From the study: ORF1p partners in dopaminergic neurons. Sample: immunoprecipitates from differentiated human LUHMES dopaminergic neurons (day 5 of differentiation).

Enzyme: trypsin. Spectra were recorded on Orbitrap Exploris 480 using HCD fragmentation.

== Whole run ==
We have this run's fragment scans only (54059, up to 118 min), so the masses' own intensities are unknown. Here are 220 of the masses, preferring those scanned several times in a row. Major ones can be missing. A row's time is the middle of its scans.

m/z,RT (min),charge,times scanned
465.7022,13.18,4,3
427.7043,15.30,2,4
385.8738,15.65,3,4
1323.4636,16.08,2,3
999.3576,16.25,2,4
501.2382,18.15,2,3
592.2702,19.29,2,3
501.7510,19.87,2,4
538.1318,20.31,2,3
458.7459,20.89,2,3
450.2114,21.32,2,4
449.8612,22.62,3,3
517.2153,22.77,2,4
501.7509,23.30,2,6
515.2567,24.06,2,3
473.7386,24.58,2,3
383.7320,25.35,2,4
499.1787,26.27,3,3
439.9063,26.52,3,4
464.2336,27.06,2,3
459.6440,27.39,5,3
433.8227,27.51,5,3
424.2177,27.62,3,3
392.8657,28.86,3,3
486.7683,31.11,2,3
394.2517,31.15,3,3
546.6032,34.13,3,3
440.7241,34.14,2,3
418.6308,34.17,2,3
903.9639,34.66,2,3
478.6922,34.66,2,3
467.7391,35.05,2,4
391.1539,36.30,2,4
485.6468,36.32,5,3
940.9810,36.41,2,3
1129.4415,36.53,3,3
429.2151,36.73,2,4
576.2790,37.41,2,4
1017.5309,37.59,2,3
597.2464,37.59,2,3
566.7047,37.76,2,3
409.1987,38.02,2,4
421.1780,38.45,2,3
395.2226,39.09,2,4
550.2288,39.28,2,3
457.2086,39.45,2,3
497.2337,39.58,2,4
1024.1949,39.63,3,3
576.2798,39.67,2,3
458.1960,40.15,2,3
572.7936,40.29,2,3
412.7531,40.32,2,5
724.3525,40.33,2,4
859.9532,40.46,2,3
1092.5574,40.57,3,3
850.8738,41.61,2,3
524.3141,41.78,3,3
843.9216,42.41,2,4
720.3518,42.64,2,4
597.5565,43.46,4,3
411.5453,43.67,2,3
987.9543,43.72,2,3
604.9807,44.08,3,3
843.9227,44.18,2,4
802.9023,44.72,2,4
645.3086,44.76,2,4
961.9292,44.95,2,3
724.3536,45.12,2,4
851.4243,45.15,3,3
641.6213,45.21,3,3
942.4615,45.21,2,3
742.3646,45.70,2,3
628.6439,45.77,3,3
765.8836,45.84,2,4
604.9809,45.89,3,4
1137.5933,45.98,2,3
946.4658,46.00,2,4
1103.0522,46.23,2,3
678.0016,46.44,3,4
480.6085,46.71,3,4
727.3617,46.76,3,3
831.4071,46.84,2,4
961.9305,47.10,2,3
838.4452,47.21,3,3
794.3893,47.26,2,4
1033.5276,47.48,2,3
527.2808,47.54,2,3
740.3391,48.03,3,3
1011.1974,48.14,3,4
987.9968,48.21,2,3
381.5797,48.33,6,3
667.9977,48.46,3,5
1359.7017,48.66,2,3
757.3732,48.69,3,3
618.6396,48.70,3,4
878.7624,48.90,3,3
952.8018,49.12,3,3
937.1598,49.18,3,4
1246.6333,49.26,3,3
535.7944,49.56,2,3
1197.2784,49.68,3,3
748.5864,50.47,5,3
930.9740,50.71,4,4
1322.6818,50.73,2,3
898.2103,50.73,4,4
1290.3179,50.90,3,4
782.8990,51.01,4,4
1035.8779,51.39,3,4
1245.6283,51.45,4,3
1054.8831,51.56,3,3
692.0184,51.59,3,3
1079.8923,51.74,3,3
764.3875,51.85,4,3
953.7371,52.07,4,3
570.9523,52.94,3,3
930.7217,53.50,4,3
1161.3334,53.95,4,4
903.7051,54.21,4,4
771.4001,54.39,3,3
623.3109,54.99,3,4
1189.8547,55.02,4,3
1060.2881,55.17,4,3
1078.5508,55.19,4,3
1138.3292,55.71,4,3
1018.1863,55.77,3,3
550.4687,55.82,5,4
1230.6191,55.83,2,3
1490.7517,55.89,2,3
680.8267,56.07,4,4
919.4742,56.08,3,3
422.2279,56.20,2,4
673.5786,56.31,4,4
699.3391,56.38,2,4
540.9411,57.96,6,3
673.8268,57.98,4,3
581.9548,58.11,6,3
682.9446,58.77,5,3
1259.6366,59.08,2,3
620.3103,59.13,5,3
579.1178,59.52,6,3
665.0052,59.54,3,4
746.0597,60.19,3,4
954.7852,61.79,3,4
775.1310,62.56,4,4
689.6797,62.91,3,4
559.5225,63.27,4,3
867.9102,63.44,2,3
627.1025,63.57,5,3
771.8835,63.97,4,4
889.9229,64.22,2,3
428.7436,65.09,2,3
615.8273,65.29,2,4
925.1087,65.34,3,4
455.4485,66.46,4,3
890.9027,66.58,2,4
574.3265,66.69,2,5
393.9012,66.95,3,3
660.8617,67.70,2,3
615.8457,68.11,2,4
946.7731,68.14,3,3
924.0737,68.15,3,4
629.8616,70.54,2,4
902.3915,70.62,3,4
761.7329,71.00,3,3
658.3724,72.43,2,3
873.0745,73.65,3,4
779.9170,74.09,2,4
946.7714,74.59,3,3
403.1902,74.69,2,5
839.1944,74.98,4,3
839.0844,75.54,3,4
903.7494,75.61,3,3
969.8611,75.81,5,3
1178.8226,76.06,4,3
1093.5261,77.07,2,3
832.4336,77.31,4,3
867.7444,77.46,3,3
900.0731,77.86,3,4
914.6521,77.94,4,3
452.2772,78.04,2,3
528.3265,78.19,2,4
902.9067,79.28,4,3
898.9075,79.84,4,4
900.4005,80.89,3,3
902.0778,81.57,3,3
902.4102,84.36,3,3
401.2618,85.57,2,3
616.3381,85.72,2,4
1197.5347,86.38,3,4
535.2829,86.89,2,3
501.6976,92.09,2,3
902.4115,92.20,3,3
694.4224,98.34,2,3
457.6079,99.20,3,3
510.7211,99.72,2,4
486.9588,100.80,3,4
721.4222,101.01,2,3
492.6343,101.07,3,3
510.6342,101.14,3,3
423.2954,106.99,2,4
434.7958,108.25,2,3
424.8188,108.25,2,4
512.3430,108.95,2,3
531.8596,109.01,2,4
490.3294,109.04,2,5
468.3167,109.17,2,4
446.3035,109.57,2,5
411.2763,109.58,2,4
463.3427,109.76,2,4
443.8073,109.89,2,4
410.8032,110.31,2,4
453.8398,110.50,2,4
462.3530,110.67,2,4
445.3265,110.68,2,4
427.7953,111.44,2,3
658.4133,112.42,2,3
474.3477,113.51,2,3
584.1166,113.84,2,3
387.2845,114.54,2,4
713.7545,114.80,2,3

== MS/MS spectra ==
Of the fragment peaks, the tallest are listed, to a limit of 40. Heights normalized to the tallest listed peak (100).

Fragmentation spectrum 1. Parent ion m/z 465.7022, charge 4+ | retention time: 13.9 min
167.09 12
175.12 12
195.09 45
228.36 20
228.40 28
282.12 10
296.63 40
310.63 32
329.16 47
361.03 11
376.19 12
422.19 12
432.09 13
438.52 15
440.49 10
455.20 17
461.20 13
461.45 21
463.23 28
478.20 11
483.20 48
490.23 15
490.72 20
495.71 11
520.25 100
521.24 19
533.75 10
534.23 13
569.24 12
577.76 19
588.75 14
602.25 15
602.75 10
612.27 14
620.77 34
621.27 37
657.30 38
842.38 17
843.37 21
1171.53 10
Match: HGSGSGHSSSHGQHGSGSGR (0.99)
What each peak is: a2 = 167.09, y1 = 175.12, b2 = 195.09, b3 = 282.12, b7²⁺ = 310.63, y7²⁺ = 329.16, y4 = 376.19, a6 = 455.20, parent-H2O⁴⁺ = 461.20, parent-NH3⁴⁺ = 461.45, y5 = 463.23, b6 = 483.20, y10²⁺ = 490.23, y6 = 520.25, y11²⁺ = 533.75, b13²⁺ = 602.25, y13-NH3²⁺ = 612.27, y13²⁺ = 620.77, y13²⁺ iso1 = 621.27, y7 = 657.30, y9 = 842.38

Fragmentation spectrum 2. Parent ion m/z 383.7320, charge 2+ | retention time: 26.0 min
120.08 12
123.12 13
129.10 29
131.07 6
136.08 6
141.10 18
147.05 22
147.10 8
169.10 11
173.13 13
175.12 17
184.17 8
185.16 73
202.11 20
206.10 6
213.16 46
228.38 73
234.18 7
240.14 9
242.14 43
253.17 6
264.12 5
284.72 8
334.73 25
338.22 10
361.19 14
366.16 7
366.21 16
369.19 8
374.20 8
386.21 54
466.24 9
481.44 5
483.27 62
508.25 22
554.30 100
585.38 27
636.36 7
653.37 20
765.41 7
Match: IVAPPGGR (0.99)
What each peak is: internal-AP-CO = 141.10, internal-AP = 169.10, y1 = 175.12, a2 = 185.16, b2 = 213.16, y5²⁺ = 242.14, y4-NH3 = 369.19, y4 = 386.21, y5-NH3 = 466.24, y5 = 483.27, y6 = 554.30, y7 = 653.37

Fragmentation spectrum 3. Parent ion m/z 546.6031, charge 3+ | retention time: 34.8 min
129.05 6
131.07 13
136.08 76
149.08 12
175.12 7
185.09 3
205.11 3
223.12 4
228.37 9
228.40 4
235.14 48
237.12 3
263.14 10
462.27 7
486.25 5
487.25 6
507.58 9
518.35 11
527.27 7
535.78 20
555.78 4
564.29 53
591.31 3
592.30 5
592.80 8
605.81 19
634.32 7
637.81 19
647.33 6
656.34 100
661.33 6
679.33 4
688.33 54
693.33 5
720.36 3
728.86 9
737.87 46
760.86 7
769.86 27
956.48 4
Match: VYTM[Oxidation]GPPREELSSR (0.99)
What each peak is: Imm-Y = 136.08, y1 = 175.12, a2 = 235.14, b2 = 263.14, y4 = 462.27, y8²⁺ = 487.25, y9-NH3²⁺ = 527.27, y9²⁺ = 535.78, y10-NH3²⁺ = 555.78, y10²⁺ = 564.29, y5 = 591.31, y11-CH4SO²⁺ = 605.81, y11²⁺ = 637.81, y12-CH4SO²⁺ = 656.34, y12-H2O²⁺ = 679.33, y12²⁺ = 688.33, y6 = 720.36, y13-CH4SO²⁺ = 737.87, y13-H2O²⁺ = 760.86, y13²⁺ = 769.86, y8-NH3 = 956.48

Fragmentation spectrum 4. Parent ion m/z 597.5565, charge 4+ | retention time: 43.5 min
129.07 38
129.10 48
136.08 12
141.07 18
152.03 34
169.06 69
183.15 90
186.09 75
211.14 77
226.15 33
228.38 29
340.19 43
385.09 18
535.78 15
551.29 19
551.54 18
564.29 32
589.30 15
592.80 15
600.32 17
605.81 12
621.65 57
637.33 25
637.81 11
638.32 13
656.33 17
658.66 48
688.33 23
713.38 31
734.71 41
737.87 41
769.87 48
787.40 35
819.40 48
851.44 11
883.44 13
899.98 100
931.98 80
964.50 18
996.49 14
Relative to scan 3, this peptide measures about 749.41 Da heavier. Shared peaks include that scan's y9²⁺, y10²⁺, y11²⁺, y12²⁺ and y13²⁺.
Match: GQPLEPKVYTM[Oxidation]GPPREELSSR (0.99)
What each peak is: Imm-Y = 136.08, b2-NH3 = 169.06, b2 = 186.09, internal-PLE = 340.19, y9²⁺ = 535.78, y19⁴⁺ = 551.29, y19⁴⁺ iso1 = 551.54, y10²⁺ = 564.29, y15³⁺ = 589.30, y11-CH4SO²⁺ = 605.81, y16³⁺ = 621.65, y11²⁺ = 637.81, y12-CH4SO²⁺ = 656.33, y12²⁺ = 688.33, y19³⁺ = 734.71, y13-CH4SO²⁺ = 737.87, y13²⁺ = 769.87, y14-CH4SO²⁺ = 787.40, y14²⁺ = 819.40, y15-CH4SO²⁺ = 851.44, y15²⁺ = 883.44, y16-CH4SO²⁺ = 899.98, y16²⁺ = 931.98, y17-CH4SO²⁺ = 964.50, y17²⁺ = 996.49

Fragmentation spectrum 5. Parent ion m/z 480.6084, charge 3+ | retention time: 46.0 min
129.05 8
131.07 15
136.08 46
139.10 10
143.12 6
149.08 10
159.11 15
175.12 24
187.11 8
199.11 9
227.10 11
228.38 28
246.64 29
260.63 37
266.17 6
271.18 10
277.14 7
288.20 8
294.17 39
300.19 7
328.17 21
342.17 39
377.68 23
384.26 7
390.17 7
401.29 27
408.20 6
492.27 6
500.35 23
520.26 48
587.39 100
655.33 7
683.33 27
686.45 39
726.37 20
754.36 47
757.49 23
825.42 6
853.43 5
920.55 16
Match: RHPEYAVSVLLR (0.99)
What each peak is: Imm-Y = 136.08, y1 = 175.12, b3-H2O²⁺ = 187.11, internal-PE-CO = 199.11, internal-PE = 227.10, b4²⁺ = 260.63, a2 = 266.17, y2-NH3 = 271.18, b2-NH3 = 277.14, y2 = 288.20, b2 = 294.17, internal-SVL = 300.19, b5²⁺ = 342.17, b6²⁺ = 377.68, y3-NH3 = 384.26, internal-PEY = 390.17, y3 = 401.29, a4 = 492.27, y4 = 500.35, b4 = 520.26, y5 = 587.39, a5 = 655.33, b5 = 683.33, y6 = 686.45, a6 = 726.37, b6 = 754.36, y7 = 757.49, b7 = 853.43, y8 = 920.55

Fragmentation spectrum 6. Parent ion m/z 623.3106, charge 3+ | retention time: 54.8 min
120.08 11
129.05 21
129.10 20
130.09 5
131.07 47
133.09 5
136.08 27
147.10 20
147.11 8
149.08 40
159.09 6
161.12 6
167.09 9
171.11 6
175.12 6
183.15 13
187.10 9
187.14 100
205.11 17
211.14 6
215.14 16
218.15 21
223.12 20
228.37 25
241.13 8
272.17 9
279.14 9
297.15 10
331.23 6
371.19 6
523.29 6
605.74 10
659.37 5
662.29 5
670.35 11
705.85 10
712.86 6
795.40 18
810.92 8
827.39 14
Match: TLNDM[Oxidation]RQEYEQLIAK (0.90)
What each peak is: y1-H2O = 129.10, y1-NH3 = 130.09, Imm-Y = 136.08, y1 = 147.11, a2 = 187.14, b2 = 215.14, y2 = 218.15, y3 = 331.23, internal-EQL = 371.19, y11²⁺ = 712.86, y13-CH4SO²⁺ = 795.40, y13²⁺ = 827.39

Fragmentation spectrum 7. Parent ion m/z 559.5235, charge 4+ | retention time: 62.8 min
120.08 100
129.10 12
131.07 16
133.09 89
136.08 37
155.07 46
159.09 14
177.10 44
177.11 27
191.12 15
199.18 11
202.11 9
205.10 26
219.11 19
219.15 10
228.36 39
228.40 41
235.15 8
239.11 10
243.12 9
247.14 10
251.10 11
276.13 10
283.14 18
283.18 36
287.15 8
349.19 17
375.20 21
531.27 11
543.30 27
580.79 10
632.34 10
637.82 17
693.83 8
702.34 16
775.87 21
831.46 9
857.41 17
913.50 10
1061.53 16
Match: GFAFVYFENVDDAKEAKER (0.99)
What each peak is: Imm-F = 120.08, Imm-Y = 136.08, a2 = 177.10, b2 = 205.10, b3 = 276.13, y9²⁺ = 531.27, y10²⁺ = 580.79, y5 = 632.34, y11²⁺ = 637.82, y12-NH3²⁺ = 693.83, y12²⁺ = 702.34, y13²⁺ = 775.87, y7 = 831.46, y14²⁺ = 857.41, y9 = 1061.53

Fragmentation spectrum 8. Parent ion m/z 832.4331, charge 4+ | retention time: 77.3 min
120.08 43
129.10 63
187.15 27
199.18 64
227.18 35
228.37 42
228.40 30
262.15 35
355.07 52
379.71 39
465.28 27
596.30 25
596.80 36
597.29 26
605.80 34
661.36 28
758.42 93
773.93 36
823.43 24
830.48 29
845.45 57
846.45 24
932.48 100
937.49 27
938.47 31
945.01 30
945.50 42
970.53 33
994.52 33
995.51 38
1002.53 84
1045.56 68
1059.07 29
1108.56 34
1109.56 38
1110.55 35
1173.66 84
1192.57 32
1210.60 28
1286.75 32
Match: IITHPNFN[Deamidated]GNTLDNDIM[Oxidation]LIKLSSPATLNSR (0.60); or IITHPNFNGN[Deamidated]TLDNDIM[Oxidation]LIKLSSPATLNSR (0.15); or IITHPN[Deamidated]FNGNTLDNDIM[Oxidation]LIKLSSPATLNSR (0.05)
What each peak is for the first candidate: Imm-F = 120.08, a2 = 199.18, b2 = 227.18, y2 = 262.15, y7²⁺ = 379.71, b4 = 465.28, b11-H2O²⁺ = 596.80, b11-NH3²⁺ = 597.29, b11²⁺ = 605.80, y6 = 661.36, y7 = 758.42, y14²⁺ = 773.93, b7 = 823.43, y15²⁺ = 830.48, y8 = 845.45, y9 = 932.48, b8 = 938.47, y17²⁺ = 945.01, y18-CH4SO²⁺ = 970.53, b9 = 995.51, y18²⁺ = 1002.53, y10 = 1045.56, y19²⁺ = 1059.07, b10 = 1109.56, y11 = 1173.66, b11-H2O = 1192.57, b11 = 1210.60, y12 = 1286.75

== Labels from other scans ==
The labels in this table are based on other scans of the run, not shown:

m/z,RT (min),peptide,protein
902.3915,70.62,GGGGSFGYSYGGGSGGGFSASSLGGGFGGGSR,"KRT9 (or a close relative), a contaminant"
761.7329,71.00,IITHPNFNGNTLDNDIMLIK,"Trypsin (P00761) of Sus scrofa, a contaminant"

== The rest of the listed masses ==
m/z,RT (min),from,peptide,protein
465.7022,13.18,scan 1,HGSGSGHSSSHGQHGSGSGR,"HRNR, a contaminant"
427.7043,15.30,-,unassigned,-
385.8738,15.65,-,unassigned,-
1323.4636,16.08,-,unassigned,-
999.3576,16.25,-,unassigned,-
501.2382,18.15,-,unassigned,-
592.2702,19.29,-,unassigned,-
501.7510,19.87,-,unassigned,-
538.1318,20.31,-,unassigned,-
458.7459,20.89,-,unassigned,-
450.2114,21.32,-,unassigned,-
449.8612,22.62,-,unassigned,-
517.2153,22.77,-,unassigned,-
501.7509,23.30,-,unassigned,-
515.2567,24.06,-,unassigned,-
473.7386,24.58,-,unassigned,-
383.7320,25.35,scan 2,IVAPPGGR,DPYSL2 (or a close relative)
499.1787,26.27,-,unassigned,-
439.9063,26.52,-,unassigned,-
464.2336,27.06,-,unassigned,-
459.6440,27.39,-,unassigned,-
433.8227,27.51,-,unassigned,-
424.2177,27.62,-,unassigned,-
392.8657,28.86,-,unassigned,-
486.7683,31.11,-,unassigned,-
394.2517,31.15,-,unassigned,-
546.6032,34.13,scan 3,VYTM[Oxidation]GPPREELSSR,-
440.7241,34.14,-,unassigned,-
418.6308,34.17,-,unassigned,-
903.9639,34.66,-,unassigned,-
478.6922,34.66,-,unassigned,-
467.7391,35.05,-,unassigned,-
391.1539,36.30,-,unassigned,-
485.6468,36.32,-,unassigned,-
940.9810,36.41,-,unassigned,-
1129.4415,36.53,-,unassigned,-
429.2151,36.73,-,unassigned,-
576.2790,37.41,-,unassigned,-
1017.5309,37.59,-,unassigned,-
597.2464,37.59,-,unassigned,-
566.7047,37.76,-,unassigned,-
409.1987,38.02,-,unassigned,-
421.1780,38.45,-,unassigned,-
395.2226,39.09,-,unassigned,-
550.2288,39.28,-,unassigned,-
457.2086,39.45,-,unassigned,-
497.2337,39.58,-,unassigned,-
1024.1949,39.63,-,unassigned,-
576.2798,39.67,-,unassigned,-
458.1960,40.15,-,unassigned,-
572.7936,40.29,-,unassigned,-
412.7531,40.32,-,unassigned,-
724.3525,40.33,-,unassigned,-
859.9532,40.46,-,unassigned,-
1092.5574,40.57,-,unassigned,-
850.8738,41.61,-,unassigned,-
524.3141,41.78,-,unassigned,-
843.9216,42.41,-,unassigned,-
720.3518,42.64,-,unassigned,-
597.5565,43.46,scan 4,GQPLEPKVYTM[Oxidation]GPPREELSSR,-
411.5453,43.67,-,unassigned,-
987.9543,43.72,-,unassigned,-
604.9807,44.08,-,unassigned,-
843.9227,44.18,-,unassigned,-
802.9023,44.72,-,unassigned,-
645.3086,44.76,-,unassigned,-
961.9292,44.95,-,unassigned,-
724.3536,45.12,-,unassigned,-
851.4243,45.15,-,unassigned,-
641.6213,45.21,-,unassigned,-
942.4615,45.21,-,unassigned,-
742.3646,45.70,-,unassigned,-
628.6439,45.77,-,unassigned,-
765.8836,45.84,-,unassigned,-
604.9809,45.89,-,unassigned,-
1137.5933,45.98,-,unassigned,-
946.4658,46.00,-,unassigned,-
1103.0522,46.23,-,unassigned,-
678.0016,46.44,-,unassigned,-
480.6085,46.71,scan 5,RHPEYAVSVLLR,"ALB of Bos taurus, a contaminant"
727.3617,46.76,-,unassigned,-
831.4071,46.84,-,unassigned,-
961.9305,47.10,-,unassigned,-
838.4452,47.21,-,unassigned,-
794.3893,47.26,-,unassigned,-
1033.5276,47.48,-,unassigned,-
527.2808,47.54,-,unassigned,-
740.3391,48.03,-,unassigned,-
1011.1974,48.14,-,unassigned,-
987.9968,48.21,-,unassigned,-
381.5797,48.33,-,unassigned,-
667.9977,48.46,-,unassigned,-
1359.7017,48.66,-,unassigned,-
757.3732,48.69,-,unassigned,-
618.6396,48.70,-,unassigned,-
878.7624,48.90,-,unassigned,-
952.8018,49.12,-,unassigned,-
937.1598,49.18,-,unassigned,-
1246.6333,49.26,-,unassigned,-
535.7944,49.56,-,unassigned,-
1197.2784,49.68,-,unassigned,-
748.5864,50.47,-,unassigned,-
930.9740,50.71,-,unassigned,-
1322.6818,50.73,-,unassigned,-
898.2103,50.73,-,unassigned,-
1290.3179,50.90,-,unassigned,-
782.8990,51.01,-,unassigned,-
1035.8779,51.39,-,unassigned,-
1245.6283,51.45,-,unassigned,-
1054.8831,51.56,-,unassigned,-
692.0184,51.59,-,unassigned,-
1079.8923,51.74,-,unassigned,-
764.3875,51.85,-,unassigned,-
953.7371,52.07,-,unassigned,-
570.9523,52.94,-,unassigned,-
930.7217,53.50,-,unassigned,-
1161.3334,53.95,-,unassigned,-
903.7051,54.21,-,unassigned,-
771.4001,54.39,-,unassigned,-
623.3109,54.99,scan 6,TLNDM[Oxidation]RQEYEQLIAK,"KRT9 (or a close relative), a contaminant"
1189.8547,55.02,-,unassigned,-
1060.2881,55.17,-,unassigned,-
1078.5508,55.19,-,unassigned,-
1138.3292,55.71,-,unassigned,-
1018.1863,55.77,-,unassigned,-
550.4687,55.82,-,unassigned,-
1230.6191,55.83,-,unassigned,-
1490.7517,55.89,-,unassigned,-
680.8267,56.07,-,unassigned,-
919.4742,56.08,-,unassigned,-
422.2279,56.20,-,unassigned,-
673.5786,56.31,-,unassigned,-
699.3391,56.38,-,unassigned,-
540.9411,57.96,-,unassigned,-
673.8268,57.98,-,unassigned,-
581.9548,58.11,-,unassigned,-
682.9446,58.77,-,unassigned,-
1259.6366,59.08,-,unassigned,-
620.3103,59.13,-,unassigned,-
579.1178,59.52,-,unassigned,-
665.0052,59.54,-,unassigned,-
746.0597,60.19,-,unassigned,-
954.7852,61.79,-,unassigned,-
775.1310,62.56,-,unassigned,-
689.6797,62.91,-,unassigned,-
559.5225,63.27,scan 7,GFAFVYFENVDDAKEAKER,TRA2B
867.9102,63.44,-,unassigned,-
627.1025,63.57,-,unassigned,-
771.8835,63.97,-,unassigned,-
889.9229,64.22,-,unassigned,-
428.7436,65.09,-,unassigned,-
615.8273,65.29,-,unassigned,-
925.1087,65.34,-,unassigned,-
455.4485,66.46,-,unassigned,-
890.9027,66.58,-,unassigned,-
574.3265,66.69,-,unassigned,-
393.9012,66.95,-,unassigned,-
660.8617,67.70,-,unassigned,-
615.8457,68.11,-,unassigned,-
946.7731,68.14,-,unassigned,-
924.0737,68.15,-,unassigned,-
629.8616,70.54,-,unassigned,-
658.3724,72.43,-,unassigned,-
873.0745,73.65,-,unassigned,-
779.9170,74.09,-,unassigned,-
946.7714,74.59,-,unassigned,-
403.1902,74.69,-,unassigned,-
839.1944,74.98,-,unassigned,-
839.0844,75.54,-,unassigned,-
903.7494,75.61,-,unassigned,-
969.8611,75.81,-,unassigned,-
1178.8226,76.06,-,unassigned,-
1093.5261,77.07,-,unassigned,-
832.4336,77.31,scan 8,IITHPNFN[Deamidated]GNTLDNDIM[Oxidation]LIKLSSPATLNSR (uncertain),"Trypsin (P00761) of Sus scrofa, a contaminant, if the peptide is right"
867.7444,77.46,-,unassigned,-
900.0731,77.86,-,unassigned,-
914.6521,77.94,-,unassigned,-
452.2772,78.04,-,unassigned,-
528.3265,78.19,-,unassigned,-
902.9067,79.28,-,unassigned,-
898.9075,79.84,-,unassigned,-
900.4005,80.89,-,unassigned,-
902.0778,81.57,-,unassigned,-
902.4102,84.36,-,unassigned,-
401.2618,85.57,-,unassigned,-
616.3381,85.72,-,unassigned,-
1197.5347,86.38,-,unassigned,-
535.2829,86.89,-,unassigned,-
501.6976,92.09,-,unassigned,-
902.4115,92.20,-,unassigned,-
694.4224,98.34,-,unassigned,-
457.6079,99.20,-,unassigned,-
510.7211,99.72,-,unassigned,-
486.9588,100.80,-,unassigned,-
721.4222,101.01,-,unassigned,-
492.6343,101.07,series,"likely a PEG-type polymer or detergent, one of a series with steps of C2H4O",-
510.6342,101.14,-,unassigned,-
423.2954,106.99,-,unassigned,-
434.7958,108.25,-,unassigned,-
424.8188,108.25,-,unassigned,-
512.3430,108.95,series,"likely a PEG-type polymer or detergent, one of a series with steps of C2H4O",-
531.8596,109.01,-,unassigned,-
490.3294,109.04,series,"likely a PEG-type polymer or detergent, one of a series with steps of C2H4O",-
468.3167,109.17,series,"likely a PEG-type polymer or detergent, one of a series with steps of C2H4O",-
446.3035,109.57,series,"likely a PEG-type polymer or detergent, one of a series with steps of C2H4O",-
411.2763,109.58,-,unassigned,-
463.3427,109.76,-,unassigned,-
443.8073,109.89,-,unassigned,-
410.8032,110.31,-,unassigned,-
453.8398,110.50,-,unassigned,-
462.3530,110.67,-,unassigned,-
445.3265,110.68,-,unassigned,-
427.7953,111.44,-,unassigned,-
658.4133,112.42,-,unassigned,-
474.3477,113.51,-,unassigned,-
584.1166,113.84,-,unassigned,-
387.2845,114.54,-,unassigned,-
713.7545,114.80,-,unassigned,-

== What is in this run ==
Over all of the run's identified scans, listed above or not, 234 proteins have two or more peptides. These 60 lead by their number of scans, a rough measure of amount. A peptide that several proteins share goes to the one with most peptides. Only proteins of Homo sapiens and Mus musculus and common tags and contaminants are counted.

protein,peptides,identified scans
"Albumin (ALB, P02769, Bos taurus), a common contaminant",39,123
"Keratin, type I cytoskeletal 9 (KRT9, P35527), a common contaminant",42,83
"Trypsin (P00761, Sus scrofa), a common contaminant",13,82
"Keratin, type II cytoskeletal 1 (KRT1, P04264), a common contaminant",44,70
"Hornerin (HRNR, Q86YZ3), a common contaminant",36,63
"Keratin, type II cytoskeletal 2 epidermal (KRT2, P35908), a common contaminant",35,48
"Keratin, type I cytoskeletal 10 (KRT10, P13645), a common contaminant",32,44
"Desmoglein-1 (DSG1, Q02413), a common contaminant",21,40
"Desmoplakin (DSP, P15924)",33,39
"Actin, cytoplasmic 2 (ACTG1, P63261) (or a close relative)",12,28
"Filaggrin-2 (FLG2, Q5D862), a common contaminant",19,25
"LINE-1 retrotransposable element ORF1 protein (L1RE1, Q9UN81)",15,25
"Heterogeneous nuclear ribonucleoprotein M (HNRNPM, P52272)",12,21
"Heat shock protein beta-1 (HSPB1, P04792)",8,18
"Keratin, type II cytoskeletal 5 (KRT5, P13647), a common contaminant",16,17
"Filaggrin (FLG, P20930), a common contaminant",12,15
"Tubulin beta-3 chain (TUBB3, Q13509)",9,14
"Matrin-3 (MATR3, P43243)",11,13
"Heterogeneous nuclear ribonucleoproteins C1/C2 (HNRNPC, P07910)",9,13
"Desmocollin-1 (DSC1, Q08554), a common contaminant",8,13
"Non-POU domain-containing octamer-binding protein (NONO, Q15233)",8,13
"Serine/arginine repetitive matrix protein 2 (SRRM2, Q9UQ35)",12,12
"Insulin-like growth factor 2 mRNA-binding protein 1 (IGF2BP1, Q9NZI8)",11,12
"Calmodulin-like protein 5 (CALML5, Q9NZT1), a common contaminant",10,12
"Heterogeneous nuclear ribonucleoprotein K (HNRNPK, P61978)",9,12
"Heterogeneous nuclear ribonucleoproteins A2/B1 (HNRNPA2B1, P22626)",9,12
"Dihydropyrimidinase-related protein 2 (DPYSL2, Q16555)",8,12
"Alpha-internexin (INA, Q16352)",11,11
"Heterogeneous nuclear ribonucleoprotein U (HNRNPU, Q00839)",9,11
"Probable ATP-dependent RNA helicase DDX5 (DDX5, P17844)",10,10
"Probable ATP-dependent RNA helicase DDX17 (DDX17, Q92841)",9,10
"Dermcidin (DCD, P81605), a common contaminant",8,10
"Galectin-7 (LGALS7, P47929)",9,9
"Keratin, type II cytoskeletal 6C (KRT6C, P48668) (or a close relative), a common contaminant",9,9
"Histone H1.4 (H1-4, P10412)",8,9
"Tubulin alpha-1A chain (TUBA1A, Q71U36) (or a close relative)",8,9
"ATP synthase F(1) complex subunit alpha, mitochondrial (ATP5F1A, P25705)",8,9
"RNA-binding protein 14 (RBM14, Q96PK6)",7,9
"Hemoglobin subunit beta (HBB, P68871)",7,9
"Heterogeneous nuclear ribonucleoprotein A3 (HNRNPA3, P51991)",6,9
"Heterogeneous nuclear ribonucleoprotein H (HNRNPH1, P31943)",7,8
"Junction plakoglobin (JUP, P14923)",7,8
"RNA-binding protein Raly (RALY, Q9UKM9)",7,8
"ATP synthase F(1) complex subunit beta, mitochondrial (ATP5F1B, P06576)",5,8
"Y-box-binding protein 1 (YBX1, P67809)",5,8
"Cofilin-1 (CFL1, P23528)",4,8
"Nucleophosmin (NPM1, P06748)",4,8
"Glyceraldehyde-3-phosphate dehydrogenase (GAPDH, P04406)",7,7
"Histone H1.5 (H1-5, P16401)",7,7
"Heat shock cognate 71 kDa protein (HSPA8, P11142)",6,7
"Neurofilament medium polypeptide (NEFM, P07197)",6,7
"Splicing factor, proline- and glutamine-rich (SFPQ, P23246)",6,7
"Pyruvate kinase PKM (PKM, P14618)",6,7
"Large ribosomal subunit protein eL13 (RPL13, P26373)",6,7
"Small ribosomal subunit protein eS8 (RPS8, P62241)",6,7
"Gamma-synuclein (SNCG, O76070)",5,7
"ATP-dependent RNA helicase DDX3X (DDX3X, O00571)",5,7
"Small ribosomal subunit protein eS19 (RPS19, P39019)",6,6
"Scaffold attachment factor B1 (SAFB, Q15424)",6,6
"Melanoma-associated antigen D1 (MAGED1, Q9Y5V3)",6,6